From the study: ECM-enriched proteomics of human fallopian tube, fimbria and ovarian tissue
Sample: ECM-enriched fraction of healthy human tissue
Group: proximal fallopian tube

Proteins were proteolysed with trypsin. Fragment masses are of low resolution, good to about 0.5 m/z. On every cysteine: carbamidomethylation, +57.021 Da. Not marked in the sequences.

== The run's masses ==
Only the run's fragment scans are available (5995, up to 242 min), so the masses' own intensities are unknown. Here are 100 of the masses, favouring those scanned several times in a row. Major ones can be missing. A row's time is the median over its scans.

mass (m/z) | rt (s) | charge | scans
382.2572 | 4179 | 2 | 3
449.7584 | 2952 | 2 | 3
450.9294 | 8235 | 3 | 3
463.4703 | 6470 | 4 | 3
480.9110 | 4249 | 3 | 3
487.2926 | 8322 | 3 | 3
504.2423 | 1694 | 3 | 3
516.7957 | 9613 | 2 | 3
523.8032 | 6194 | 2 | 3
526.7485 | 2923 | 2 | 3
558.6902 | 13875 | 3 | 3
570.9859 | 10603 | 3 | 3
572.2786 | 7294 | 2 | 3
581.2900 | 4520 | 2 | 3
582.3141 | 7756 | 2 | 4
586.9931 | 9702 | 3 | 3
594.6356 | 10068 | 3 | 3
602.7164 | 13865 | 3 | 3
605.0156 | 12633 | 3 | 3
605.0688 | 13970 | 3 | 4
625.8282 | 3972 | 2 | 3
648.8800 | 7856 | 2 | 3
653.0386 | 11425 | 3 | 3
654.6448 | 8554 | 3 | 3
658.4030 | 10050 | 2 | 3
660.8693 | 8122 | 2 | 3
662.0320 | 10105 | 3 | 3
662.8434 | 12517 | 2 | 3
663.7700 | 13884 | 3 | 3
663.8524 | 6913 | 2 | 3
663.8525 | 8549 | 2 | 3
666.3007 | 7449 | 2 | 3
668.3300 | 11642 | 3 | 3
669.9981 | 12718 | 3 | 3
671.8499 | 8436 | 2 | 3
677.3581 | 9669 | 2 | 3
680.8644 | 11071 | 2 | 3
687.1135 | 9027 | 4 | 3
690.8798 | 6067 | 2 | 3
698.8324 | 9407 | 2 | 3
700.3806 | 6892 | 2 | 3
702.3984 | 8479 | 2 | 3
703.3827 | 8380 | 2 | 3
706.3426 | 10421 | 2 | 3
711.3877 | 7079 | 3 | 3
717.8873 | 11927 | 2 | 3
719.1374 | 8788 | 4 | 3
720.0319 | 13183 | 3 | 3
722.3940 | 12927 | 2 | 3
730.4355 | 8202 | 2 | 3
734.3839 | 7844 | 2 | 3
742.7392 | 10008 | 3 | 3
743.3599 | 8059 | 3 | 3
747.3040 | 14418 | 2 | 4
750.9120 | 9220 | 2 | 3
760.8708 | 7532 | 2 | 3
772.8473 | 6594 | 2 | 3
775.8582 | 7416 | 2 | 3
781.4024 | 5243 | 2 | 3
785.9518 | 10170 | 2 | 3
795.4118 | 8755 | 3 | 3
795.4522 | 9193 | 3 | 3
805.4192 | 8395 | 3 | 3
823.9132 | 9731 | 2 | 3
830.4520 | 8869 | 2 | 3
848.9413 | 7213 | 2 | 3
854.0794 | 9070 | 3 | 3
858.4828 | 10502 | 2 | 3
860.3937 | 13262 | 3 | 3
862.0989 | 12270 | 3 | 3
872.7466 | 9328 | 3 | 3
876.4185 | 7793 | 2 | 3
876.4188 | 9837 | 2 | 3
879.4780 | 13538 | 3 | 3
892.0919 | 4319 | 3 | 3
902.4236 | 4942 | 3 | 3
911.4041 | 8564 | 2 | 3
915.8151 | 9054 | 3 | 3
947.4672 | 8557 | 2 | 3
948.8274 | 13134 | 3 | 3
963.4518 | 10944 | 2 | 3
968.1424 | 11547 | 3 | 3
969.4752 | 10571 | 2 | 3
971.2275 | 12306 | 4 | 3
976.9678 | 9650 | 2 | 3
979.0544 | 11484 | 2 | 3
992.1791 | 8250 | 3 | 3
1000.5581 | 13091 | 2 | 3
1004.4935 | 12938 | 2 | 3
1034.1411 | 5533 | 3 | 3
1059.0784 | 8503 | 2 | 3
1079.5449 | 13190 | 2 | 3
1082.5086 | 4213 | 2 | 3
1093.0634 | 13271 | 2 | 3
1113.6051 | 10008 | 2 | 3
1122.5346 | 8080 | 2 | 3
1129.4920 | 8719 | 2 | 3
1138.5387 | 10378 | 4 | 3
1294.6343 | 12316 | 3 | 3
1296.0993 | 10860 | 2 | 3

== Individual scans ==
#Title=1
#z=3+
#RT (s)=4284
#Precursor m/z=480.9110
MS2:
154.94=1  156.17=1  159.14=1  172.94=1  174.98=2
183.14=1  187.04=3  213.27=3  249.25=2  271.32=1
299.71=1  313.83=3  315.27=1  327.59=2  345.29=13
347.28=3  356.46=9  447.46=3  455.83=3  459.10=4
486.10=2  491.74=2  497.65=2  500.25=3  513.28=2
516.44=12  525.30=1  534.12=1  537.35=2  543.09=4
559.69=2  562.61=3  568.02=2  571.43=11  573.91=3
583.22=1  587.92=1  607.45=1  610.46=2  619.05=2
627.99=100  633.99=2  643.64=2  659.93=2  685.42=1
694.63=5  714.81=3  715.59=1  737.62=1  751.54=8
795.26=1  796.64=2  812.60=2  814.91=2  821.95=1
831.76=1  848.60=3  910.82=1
First choice: GEP(ox)GLRGEIGNP(ox)GR, favoured, 75%
Marked peaks:
y12 2+: 627.99
y3: 345.29
y5: 516.44
y11 2+: 571.43
y10-H2O 3+ or y10-NH3 3+: 356.46
y4: 459.10
b6 2+: 313.83
b2: 187.04
y1: 174.98

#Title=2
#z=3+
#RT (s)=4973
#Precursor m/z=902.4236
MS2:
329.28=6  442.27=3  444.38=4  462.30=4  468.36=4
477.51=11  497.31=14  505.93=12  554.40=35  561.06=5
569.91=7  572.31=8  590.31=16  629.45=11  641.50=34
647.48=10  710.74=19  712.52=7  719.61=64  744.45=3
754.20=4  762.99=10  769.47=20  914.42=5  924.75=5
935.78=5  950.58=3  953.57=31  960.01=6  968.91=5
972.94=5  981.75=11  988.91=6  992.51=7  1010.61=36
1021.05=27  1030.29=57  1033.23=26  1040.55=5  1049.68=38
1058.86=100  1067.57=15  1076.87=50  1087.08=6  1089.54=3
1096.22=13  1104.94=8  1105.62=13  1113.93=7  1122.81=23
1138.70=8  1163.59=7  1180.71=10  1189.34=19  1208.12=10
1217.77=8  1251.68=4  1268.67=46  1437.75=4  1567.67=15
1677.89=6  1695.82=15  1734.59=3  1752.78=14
First choice: GFSGLQGPP(ox)GPP(ox)GSP(ox)GEQGPSGASGPAGPR, favoured, 70%
Marked peaks:
y24 2+: 1058.86
y16 2+: 719.61
y23 2+: 1030.29
b24 2+: 1076.87
b14: 1268.67
y24-H2O 2+: 1049.68
y12: 1010.61
y6: 554.40
y7: 641.50
y11: 953.57
y23-H2O 2+: 1021.05
b23 2+: 1033.23
y25 2+: 1122.81
y9: 769.47
b27 2+: 1189.34
b6: 590.31
b18: 1695.82
b24-H2O 2+: 1067.57
b17: 1567.67
b19: 1752.78
y5: 497.31
b25-H2O 2+: 1096.22
y12 2+: 505.93
y11 2+: 477.51
y22 2+: 981.75
b7-H2O: 629.45
b7: 647.48
y17 2+: 762.99
y13: 1138.70
b28 2+: 1217.77
b25 2+: 1104.94
b6-H2O: 572.31
y8: 712.52
y12-H2O: 992.51
b13-H2O: 1163.59
y13 2+: 569.91
b21-H2O 2+: 960.01
y3: 329.28
b10: 914.42
b21 2+: 968.91
y16: 1437.75
b5: 462.30
b5-H2O: 444.38
b8: 744.45

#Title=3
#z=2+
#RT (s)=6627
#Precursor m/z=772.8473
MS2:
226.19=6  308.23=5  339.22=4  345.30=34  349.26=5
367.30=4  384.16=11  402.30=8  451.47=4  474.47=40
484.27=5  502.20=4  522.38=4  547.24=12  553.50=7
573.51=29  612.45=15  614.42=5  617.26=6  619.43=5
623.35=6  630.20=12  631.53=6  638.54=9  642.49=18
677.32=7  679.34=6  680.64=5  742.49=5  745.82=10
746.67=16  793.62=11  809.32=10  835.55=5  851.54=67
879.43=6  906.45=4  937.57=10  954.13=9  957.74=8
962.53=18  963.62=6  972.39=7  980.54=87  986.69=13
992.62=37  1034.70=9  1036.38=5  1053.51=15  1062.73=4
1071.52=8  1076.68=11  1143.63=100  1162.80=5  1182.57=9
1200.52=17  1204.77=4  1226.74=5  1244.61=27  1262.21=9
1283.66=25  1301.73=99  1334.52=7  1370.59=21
First choice: DQGTYEDYVEGLR, secure, 99%
Marked peaks:
y9: 1143.63
y11: 1301.73
y8: 980.54
y7: 851.54
y4: 474.47
y3: 345.30
y5: 573.51
y10: 1244.61
y11-H2O: 1283.66
b12: 1370.59
y8-H2O: 962.53
y11-H2O 2+: 642.49
b10: 1200.52
b9-H2O: 1053.51
b5-H2O: 547.24
b4-H2O: 384.16
b7: 809.32
b10-H2O: 1182.57
b4: 402.30
b9: 1071.52
b6-NH3: 677.32
b8: 972.39
b2-H2O: 226.19
y8-H2O M+1: 963.62
y10-H2O: 1226.74

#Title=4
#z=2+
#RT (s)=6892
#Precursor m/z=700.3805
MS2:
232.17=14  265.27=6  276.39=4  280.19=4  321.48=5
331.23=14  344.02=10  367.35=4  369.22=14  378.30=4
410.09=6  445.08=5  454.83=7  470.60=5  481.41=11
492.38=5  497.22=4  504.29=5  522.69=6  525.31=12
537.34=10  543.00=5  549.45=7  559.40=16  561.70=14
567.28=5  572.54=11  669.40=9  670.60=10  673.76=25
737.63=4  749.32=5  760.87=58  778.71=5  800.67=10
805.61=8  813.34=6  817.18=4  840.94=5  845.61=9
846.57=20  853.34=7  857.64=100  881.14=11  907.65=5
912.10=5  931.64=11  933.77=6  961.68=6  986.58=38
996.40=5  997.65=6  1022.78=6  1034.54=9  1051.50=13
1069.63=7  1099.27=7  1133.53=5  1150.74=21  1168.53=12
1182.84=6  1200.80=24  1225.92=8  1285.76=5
First choice: QATLEGLQEVVGR, secure, 99%
Marked peaks:
y8: 857.64
y9: 986.58
y11: 1200.80
b11-H2O: 1150.74
y5: 559.40
y2: 232.17
y3: 331.23
b10-H2O: 1051.50
b11: 1168.53
b5-H2O: 525.31
y7: 800.67
y6-H2O: 669.40
b10: 1069.63
y11-H2O: 1182.84

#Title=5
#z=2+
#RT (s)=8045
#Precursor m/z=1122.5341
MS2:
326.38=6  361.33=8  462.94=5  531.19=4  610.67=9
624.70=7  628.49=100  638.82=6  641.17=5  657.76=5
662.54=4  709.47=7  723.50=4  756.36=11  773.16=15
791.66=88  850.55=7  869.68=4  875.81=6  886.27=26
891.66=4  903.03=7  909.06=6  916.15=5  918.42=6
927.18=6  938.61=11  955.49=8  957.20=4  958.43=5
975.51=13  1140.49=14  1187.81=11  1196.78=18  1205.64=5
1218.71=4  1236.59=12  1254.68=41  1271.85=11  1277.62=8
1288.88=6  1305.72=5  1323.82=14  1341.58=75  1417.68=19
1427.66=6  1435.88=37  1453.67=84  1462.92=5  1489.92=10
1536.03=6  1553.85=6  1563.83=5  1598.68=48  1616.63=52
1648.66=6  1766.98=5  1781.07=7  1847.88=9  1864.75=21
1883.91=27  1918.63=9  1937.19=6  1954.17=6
First choice: DLYANNVLSGGTTM(ox)YPGIADR, secure, 99%
Marked peaks:
y6: 628.49
y7: 791.66
b14: 1453.67
y13: 1341.58
b15: 1616.63
b15-H2O: 1598.68
y12: 1254.68
b18: 1883.91
b8-NH3: 886.27
y10: 1140.49
y12-H2O: 1236.59
y8: 938.61
y3: 361.33
y15: 1553.85
y18 2+: 927.18
b12: 1205.64
y17 2+: 891.66
y5: 531.19

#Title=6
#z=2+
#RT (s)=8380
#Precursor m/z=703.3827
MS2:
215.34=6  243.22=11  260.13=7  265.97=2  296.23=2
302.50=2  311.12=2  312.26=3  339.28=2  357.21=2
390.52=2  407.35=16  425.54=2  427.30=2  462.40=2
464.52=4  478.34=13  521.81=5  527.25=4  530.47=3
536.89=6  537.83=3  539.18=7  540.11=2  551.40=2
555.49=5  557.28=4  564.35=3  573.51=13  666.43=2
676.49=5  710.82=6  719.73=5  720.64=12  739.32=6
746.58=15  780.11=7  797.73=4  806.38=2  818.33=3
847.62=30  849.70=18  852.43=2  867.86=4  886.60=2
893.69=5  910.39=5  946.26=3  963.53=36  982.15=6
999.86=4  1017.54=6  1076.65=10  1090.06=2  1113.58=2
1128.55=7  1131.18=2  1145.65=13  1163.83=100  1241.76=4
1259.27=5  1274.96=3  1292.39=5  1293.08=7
First choice: IESLNEEIAFLK, secure, 99%
Marked peaks:
y10: 1163.83
y8: 963.53
y7: 849.70
y3: 407.35
y5-H2O or y10-H2O 2+: 573.51
y10-H2O: 1145.65
y4: 478.34
y6: 720.64
b2: 243.22
y9: 1076.65
y2: 260.13
b10-H2O: 1128.55
a2: 215.34
b8-H2O: 910.39
b11-H2O: 1241.76
b5: 557.28
b3-H2O: 312.26

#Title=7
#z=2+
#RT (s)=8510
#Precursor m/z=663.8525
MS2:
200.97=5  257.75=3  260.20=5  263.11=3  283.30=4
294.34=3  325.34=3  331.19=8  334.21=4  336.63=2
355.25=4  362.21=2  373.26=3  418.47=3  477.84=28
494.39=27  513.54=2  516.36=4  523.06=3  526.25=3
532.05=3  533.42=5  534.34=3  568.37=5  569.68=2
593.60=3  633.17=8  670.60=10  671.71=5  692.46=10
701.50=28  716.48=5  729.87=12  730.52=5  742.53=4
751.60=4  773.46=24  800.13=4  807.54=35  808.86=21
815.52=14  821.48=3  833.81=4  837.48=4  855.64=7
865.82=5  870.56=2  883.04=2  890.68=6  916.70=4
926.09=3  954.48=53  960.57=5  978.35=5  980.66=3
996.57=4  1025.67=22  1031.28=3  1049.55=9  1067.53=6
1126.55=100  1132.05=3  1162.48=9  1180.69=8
First choice: TVTAM(ox)DVVYALK, secure, 99%
Marked peaks:
y10: 1126.55
y8: 954.48
y7: 807.54
y8 2+: 477.84
y4: 494.39
y9: 1025.67
b8-H2O: 815.52
y6: 692.46
b10-H2O: 1049.55
b11-H2O: 1162.48
b11: 1180.69
y3: 331.19
b10: 1067.53
y2: 260.20
b7-H2O: 716.48
b9-H2O: 978.35
b4-H2O: 355.25
b9: 996.57
b4: 373.26

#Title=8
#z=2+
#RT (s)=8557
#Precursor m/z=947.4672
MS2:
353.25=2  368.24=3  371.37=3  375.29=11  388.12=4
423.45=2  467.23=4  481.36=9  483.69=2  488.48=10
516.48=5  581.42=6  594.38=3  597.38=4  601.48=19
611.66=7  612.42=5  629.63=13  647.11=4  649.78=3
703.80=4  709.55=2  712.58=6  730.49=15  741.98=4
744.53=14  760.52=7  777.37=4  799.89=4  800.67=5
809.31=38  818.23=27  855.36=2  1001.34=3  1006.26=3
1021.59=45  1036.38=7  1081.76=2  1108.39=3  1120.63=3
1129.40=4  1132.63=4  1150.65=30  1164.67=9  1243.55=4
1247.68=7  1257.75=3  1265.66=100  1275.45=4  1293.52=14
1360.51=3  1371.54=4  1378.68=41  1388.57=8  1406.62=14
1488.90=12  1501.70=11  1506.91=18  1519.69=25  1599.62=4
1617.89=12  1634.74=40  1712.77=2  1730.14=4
First choice: MQQQLDEYQELLDIK, secure, 99%
Marked peaks:
y10: 1265.66
y8: 1021.59
y11: 1378.68
y13 or b13: 1634.74
y13-H2O 2+: 809.31
y9: 1150.65
y13 2+: 818.23
b12: 1519.69
y5: 601.48
y12: 1506.91
y6: 730.49
b10: 1293.52
b6: 744.53
b11: 1406.62
b5: 629.63
y13-NH3 or b13-NH3: 1617.89
y12-H2O: 1488.90
b12-H2O: 1501.70
y3: 375.29
y4: 488.48
b9: 1164.67
b11-H2O: 1388.57
b8: 1036.38
y10-H2O: 1247.68
y6-H2O: 712.58
b3: 388.12
y9-H2O: 1132.63
b10-H2O: 1275.45
b3-NH3: 371.37
b7-H2O: 855.36

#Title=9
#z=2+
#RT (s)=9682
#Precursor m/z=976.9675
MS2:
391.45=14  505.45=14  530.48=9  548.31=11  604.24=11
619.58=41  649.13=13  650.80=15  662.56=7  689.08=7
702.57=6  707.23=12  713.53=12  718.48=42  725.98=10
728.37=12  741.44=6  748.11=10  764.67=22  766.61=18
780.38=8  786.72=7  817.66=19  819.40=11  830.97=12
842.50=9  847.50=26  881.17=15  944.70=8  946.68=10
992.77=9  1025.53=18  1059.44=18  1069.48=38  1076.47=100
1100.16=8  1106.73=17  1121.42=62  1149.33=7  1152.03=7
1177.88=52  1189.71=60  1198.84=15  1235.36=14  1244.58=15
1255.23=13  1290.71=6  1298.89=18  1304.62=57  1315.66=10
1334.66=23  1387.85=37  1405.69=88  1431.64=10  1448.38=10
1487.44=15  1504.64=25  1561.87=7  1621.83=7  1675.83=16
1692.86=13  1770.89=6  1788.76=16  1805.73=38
First choice: TFAEVTDLDNEVNNMLK, secure, 99%
Marked peaks:
y9: 1076.47
y12: 1405.69
y10: 1189.71
y11: 1304.62
y6: 718.48
y5: 619.58
y7: 847.50
y13: 1504.64
b12: 1334.66
y14 2+: 817.66
y9-NH3: 1059.44
b10: 1106.73
b15-H2O: 1675.83
b16-H2O: 1788.76
y4: 505.45
b11: 1235.36
y3: 391.45
b6: 649.13
b5: 548.31
b13-NH3: 1431.64
b9: 992.77

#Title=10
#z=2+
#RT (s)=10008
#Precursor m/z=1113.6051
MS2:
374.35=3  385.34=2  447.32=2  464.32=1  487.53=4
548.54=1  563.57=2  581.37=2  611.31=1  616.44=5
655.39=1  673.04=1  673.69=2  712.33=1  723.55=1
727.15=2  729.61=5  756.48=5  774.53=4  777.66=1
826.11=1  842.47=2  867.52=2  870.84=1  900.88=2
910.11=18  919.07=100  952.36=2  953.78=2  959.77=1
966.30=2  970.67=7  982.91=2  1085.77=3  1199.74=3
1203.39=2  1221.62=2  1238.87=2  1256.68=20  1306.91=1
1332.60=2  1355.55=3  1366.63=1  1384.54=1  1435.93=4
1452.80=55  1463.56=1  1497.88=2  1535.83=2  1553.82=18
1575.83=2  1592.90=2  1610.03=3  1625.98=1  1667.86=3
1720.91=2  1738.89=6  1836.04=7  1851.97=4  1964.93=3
First choice: LLYPADTPVGNDQLLEILNK, secure, 99%
Marked peaks:
y17 2+: 919.07
y13: 1452.80
y11 or b12: 1256.68
y14: 1553.82
y17-H2O 2+: 910.11
b17-NH3: 1836.04
y6: 729.61
b7-H2O: 756.48
y5: 616.44
y13-NH3: 1435.93
b7: 774.53
y3: 374.35
y10: 1199.74
y9: 1085.77
b15-H2O: 1592.90
y13 2+: 727.15

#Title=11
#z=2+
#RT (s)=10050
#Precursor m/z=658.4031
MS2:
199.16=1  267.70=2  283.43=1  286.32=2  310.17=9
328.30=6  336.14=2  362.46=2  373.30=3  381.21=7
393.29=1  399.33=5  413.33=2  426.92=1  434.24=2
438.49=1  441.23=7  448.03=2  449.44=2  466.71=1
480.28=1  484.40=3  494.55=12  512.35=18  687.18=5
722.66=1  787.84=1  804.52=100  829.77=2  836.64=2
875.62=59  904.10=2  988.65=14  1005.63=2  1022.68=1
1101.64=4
First choice: LTLLAPLNSVFK, secure, 99%
Marked peaks:
y7: 804.52
y8: 875.62
b5: 512.35
y9: 988.65
b5-H2O: 494.55
b3-H2O: 310.17
b4: 441.23
b3: 328.30
y10: 1101.64
a5: 484.40
a4: 413.33
b10-NH3: 1005.63
y3: 393.29
b10: 1022.68

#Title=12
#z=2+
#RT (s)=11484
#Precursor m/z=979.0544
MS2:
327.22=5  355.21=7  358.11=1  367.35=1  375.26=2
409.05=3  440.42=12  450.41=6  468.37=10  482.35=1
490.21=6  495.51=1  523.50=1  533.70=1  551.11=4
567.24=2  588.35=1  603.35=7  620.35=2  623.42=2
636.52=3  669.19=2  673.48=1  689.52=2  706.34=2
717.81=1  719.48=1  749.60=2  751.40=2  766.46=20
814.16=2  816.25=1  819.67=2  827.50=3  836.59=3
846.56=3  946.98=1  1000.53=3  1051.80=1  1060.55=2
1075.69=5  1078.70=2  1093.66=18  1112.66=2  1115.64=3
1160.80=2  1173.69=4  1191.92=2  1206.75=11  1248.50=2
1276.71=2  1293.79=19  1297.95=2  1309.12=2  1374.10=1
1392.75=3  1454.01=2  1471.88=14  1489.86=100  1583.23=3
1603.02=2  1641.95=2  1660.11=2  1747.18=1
First choice: LPSGLPVSLLTLYLDNNK, secure, 99%
Marked peaks:
y13: 1489.86
y6: 766.46
y11: 1293.79
y9: 1093.66
y13-H2O: 1471.88
a5: 440.42
y10: 1206.75
b5: 468.37
y5: 603.35
b4: 355.21
y4: 490.21
b5-H2O: 450.41
a4: 327.22
y9-H2O: 1075.69
b12-H2O: 1173.69
a9: 836.59
y12: 1392.75
a7: 636.52
b9-H2O: 846.56
y3: 375.26
y15: 1660.11
b12: 1191.92
b11: 1078.70

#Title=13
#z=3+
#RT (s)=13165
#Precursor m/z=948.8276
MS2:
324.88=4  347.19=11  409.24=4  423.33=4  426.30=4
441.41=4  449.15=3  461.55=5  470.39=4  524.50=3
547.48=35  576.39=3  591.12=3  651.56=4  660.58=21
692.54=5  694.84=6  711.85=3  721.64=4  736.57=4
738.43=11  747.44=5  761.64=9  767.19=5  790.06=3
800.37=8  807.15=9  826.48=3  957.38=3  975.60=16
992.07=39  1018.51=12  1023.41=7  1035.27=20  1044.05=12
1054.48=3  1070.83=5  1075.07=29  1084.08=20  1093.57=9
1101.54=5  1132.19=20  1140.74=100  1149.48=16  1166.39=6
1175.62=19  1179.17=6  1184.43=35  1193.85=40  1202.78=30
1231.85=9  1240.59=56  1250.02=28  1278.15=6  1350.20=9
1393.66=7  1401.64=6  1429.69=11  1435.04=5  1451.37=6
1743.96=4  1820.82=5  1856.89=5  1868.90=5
First choice: QNVVPTVLALGSDVDM(ox)DVLTTLSLGDR, probable, 90%
Marked peaks:
b22-H2O 2+: 1140.74
b24-H2O 2+: 1240.59
b19 2+: 992.07
y5: 547.48
b23-H2O 2+: 1184.43
y23 2+: 1202.78
b24 2+: 1250.02
y6: 660.58
b21-H2O 2+: 1084.08
y9: 975.60
b22 2+: 1149.48
y3: 347.19
b7: 738.43
y7: 761.64
y14-H2O 2+: 767.19
b4: 441.41
b7-NH3: 721.64
b4-H2O: 423.33
y20 2+: 1054.48

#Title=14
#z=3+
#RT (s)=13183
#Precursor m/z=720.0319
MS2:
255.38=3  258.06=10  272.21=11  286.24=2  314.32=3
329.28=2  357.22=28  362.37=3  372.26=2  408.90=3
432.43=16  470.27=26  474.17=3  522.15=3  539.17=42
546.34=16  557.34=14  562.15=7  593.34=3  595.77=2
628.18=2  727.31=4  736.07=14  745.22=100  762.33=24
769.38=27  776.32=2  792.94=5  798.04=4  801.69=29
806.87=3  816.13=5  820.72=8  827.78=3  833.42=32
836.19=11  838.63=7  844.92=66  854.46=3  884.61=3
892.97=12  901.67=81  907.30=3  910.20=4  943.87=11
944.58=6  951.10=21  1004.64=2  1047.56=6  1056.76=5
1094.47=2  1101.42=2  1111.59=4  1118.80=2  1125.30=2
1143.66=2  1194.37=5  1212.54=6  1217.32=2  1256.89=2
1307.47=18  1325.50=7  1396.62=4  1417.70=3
First choice: (carb)-DVVLSIVNDLTIAESNCPR, probable, 90%
Marked peaks:
y13 2+: 745.22
y16 2+: 901.67
y15 2+: 844.92
y7: 833.42
y14 2+: 801.69
b3: 357.22
b7: 769.38
b4: 470.27
y6: 762.33
y17 2+: 951.10
y3: 432.43
y4: 546.34
y13-H2O 2+: 736.07
b5: 557.34
b17 2+: 943.87
y15-H2O 2+: 836.19
y2: 272.21
b2: 258.06
y9: 1047.56
b11: 1212.54
b15-H2O 2+: 798.04
b10: 1111.59
b15 2+: 806.87
a3: 329.28

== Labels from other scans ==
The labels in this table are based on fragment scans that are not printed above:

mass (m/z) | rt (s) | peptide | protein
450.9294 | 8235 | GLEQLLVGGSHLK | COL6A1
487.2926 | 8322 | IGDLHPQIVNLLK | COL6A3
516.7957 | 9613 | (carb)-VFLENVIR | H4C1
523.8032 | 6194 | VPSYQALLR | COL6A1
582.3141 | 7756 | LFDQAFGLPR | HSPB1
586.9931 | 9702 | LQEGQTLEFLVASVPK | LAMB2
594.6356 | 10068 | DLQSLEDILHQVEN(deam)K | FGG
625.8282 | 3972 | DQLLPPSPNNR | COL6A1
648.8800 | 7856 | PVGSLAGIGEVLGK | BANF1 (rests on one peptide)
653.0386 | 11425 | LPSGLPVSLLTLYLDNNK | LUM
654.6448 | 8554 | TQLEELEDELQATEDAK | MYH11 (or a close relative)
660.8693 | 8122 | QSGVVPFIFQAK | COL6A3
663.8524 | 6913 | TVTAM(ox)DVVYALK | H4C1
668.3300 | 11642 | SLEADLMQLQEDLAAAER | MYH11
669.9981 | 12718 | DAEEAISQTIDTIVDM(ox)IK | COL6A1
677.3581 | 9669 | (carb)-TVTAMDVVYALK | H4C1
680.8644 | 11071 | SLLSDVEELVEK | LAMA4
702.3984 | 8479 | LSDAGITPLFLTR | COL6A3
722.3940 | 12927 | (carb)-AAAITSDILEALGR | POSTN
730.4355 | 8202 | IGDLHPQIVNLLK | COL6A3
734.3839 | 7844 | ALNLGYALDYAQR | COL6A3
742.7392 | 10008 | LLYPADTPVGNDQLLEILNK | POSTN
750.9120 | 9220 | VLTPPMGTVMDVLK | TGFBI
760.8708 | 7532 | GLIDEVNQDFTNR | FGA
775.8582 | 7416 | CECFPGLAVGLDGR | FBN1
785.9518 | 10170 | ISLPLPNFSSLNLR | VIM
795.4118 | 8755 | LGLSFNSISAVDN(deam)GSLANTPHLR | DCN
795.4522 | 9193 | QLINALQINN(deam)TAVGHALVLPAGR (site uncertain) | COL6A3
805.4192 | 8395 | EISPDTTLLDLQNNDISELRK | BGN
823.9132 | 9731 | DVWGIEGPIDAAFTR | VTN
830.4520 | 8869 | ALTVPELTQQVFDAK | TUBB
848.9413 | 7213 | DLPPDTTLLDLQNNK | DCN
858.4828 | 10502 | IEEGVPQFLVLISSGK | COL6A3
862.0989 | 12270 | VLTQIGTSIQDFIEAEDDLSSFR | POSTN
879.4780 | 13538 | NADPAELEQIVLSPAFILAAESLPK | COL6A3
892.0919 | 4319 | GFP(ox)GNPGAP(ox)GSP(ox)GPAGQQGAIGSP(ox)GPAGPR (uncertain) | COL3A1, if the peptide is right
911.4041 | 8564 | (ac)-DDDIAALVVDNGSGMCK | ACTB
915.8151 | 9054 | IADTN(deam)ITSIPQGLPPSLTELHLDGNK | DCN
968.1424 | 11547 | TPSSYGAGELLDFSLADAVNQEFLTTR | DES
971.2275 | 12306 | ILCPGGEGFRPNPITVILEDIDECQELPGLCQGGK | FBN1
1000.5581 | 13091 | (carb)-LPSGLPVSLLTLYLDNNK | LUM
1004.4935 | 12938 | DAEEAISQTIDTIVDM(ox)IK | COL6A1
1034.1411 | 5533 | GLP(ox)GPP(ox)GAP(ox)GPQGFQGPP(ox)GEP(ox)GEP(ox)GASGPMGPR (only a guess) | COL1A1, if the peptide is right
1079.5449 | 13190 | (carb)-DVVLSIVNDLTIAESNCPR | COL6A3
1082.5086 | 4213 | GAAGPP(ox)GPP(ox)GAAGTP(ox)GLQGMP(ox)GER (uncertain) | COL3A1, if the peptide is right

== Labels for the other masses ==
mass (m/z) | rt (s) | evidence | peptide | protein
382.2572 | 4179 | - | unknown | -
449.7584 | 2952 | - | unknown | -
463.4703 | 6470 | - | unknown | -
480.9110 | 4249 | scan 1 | GEP(ox)GLRGEIGNP(ox)GR (uncertain) | COL1A2, if the peptide is right
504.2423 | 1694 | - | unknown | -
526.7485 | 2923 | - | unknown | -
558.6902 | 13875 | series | likely an ethoxylated polymer, in a series 44.026 Da apart in neutral mass | -
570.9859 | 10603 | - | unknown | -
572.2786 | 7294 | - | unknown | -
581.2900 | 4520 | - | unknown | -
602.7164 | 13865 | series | likely an ethoxylated polymer, in a series 44.026 Da apart in neutral mass | -
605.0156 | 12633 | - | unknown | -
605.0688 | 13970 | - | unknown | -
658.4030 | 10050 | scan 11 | LTLLAPLNSVFK | TGFBI
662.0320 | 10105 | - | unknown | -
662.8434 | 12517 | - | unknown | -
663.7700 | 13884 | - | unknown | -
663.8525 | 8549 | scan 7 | TVTAM(ox)DVVYALK | H4C1
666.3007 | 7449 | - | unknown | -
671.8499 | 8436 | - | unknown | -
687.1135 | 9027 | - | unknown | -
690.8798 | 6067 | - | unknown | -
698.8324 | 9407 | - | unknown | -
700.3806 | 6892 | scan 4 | QATLEGLQEVVGR | EMILIN1
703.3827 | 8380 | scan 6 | IESLNEEIAFLK | DES
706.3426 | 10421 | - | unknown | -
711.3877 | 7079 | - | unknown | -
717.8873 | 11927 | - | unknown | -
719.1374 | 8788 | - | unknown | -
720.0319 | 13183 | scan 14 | (carb)-DVVLSIVNDLTIAESNCPR | COL6A3
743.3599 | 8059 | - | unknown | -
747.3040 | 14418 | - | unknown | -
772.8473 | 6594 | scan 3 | DQGTYEDYVEGLR | MYL6
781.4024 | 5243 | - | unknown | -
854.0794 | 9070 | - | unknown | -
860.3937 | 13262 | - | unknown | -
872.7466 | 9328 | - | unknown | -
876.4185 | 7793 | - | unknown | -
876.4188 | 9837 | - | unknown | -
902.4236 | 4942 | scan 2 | GFSGLQGPP(ox)GPP(ox)GSP(ox)GEQGPSGASGPAGPR (uncertain) | COL1A1, if the peptide is right
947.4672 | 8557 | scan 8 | MQQQLDEYQELLDIK | LMNA
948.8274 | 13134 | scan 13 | QNVVPTVLALGSDVDM(ox)DVLTTLSLGDR | COL6A2
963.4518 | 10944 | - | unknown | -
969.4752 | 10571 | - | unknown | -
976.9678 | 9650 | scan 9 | TFAEVTDLDNEVNNMLK | LAMC1
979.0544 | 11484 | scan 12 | LPSGLPVSLLTLYLDNNK | LUM
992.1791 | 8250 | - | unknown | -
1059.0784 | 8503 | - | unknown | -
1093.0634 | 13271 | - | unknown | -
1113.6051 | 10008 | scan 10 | LLYPADTPVGNDQLLEILNK | POSTN
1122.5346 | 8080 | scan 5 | DLYANNVLSGGTTM(ox)YPGIADR | ACTA2 (or a close relative)
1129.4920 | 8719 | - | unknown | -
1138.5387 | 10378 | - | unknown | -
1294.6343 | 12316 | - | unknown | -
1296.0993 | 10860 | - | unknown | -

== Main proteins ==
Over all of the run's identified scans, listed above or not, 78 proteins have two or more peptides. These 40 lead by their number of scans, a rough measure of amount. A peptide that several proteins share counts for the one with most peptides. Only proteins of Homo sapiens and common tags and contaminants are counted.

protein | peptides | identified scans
Serine protease 1 (PRSS1, P00760, Bos taurus), a common contaminant | 11 | 350
Collagen alpha-3(VI) chain (COL6A3, P12111) | 59 | 230
Myosin-11 (MYH11, P35749) | 33 | 95
Collagen alpha-1(VI) chain (COL6A1, P12109) | 16 | 67
Collagen alpha-1(III) chain (COL3A1, P02461) | 23 | 55
Periostin (POSTN, Q15063) | 14 | 54
Collagen alpha-2(I) chain (COL1A2, P08123) | 24 | 53
Collagen alpha-1(I) chain (COL1A1, P02452) | 21 | 53
Collagen alpha-2(VI) chain (COL6A2, P12110) | 12 | 45
Desmin (DES, P17661) | 21 | 43
Fibrillin-1 (FBN1, P35555) | 33 | 42
Actin, cytoplasmic 1 (ACTB, P60709) | 16 | 37
Histone H2AX (H2AX, P16104) (or a close relative) | 7 | 37
Basement membrane-specific heparan sulfate proteoglycan core protein (HSPG2, P98160) | 20 | 36
Laminin subunit beta-2 (LAMB2, P55268) | 14 | 35
Protein-glutamine gamma-glutamyltransferase 2 (TGM2, P21980) | 12 | 26
Decorin (DCN, P07585) | 9 | 25
Actin, aortic smooth muscle (ACTA2, P62736) (or a close relative) | 9 | 24
Histone H4 (H4C1, P62805) | 3 | 24
Laminin subunit gamma-1 (LAMC1, P11047) | 10 | 22
Myosin-9 (MYH9, P35579) | 9 | 20
Transforming growth factor-beta-induced protein ig-h3 (TGFBI, Q15582) | 8 | 19
Filamin-A (FLNA, P21333) | 15 | 18
Mimecan (OGN, P20774) | 5 | 18
Talin-1 (TLN1, Q9Y490) | 10 | 16
Lumican (LUM, P51884) | 5 | 16
Fibrinogen beta chain (FGB, P02675) | 10 | 15
Laminin subunit alpha-4 (LAMA4, Q16363) | 6 | 15
Laminin subunit alpha-5 (LAMA5, O15230) | 9 | 14
Histone H2B type 1-H (H2BC9, Q93079) (or a close relative) | 3 | 14
EMILIN-1 (EMILIN1, Q9Y6C2) | 8 | 13
Ciliary rootlet coiled-coil protein 2 (CROCC2, H7BZ55) | 6 | 13
Myosin light polypeptide 6 (MYL6, P60660) | 3 | 13
Tubulin alpha-1B chain (TUBA1B, P68363) (or a close relative) | 6 | 12
Collagen alpha-1(XIV) chain (COL14A1, Q05707) | 8 | 11
Histone H3.3 (H3-3A, P84243) | 7 | 11
Vimentin (VIM, P08670) | 4 | 11
Fibrinogen alpha chain (FGA, P02671) | 4 | 11
Prelamin-A/C (LMNA, P02545) | 7 | 10
Biglycan (BGN, P21810) | 5 | 10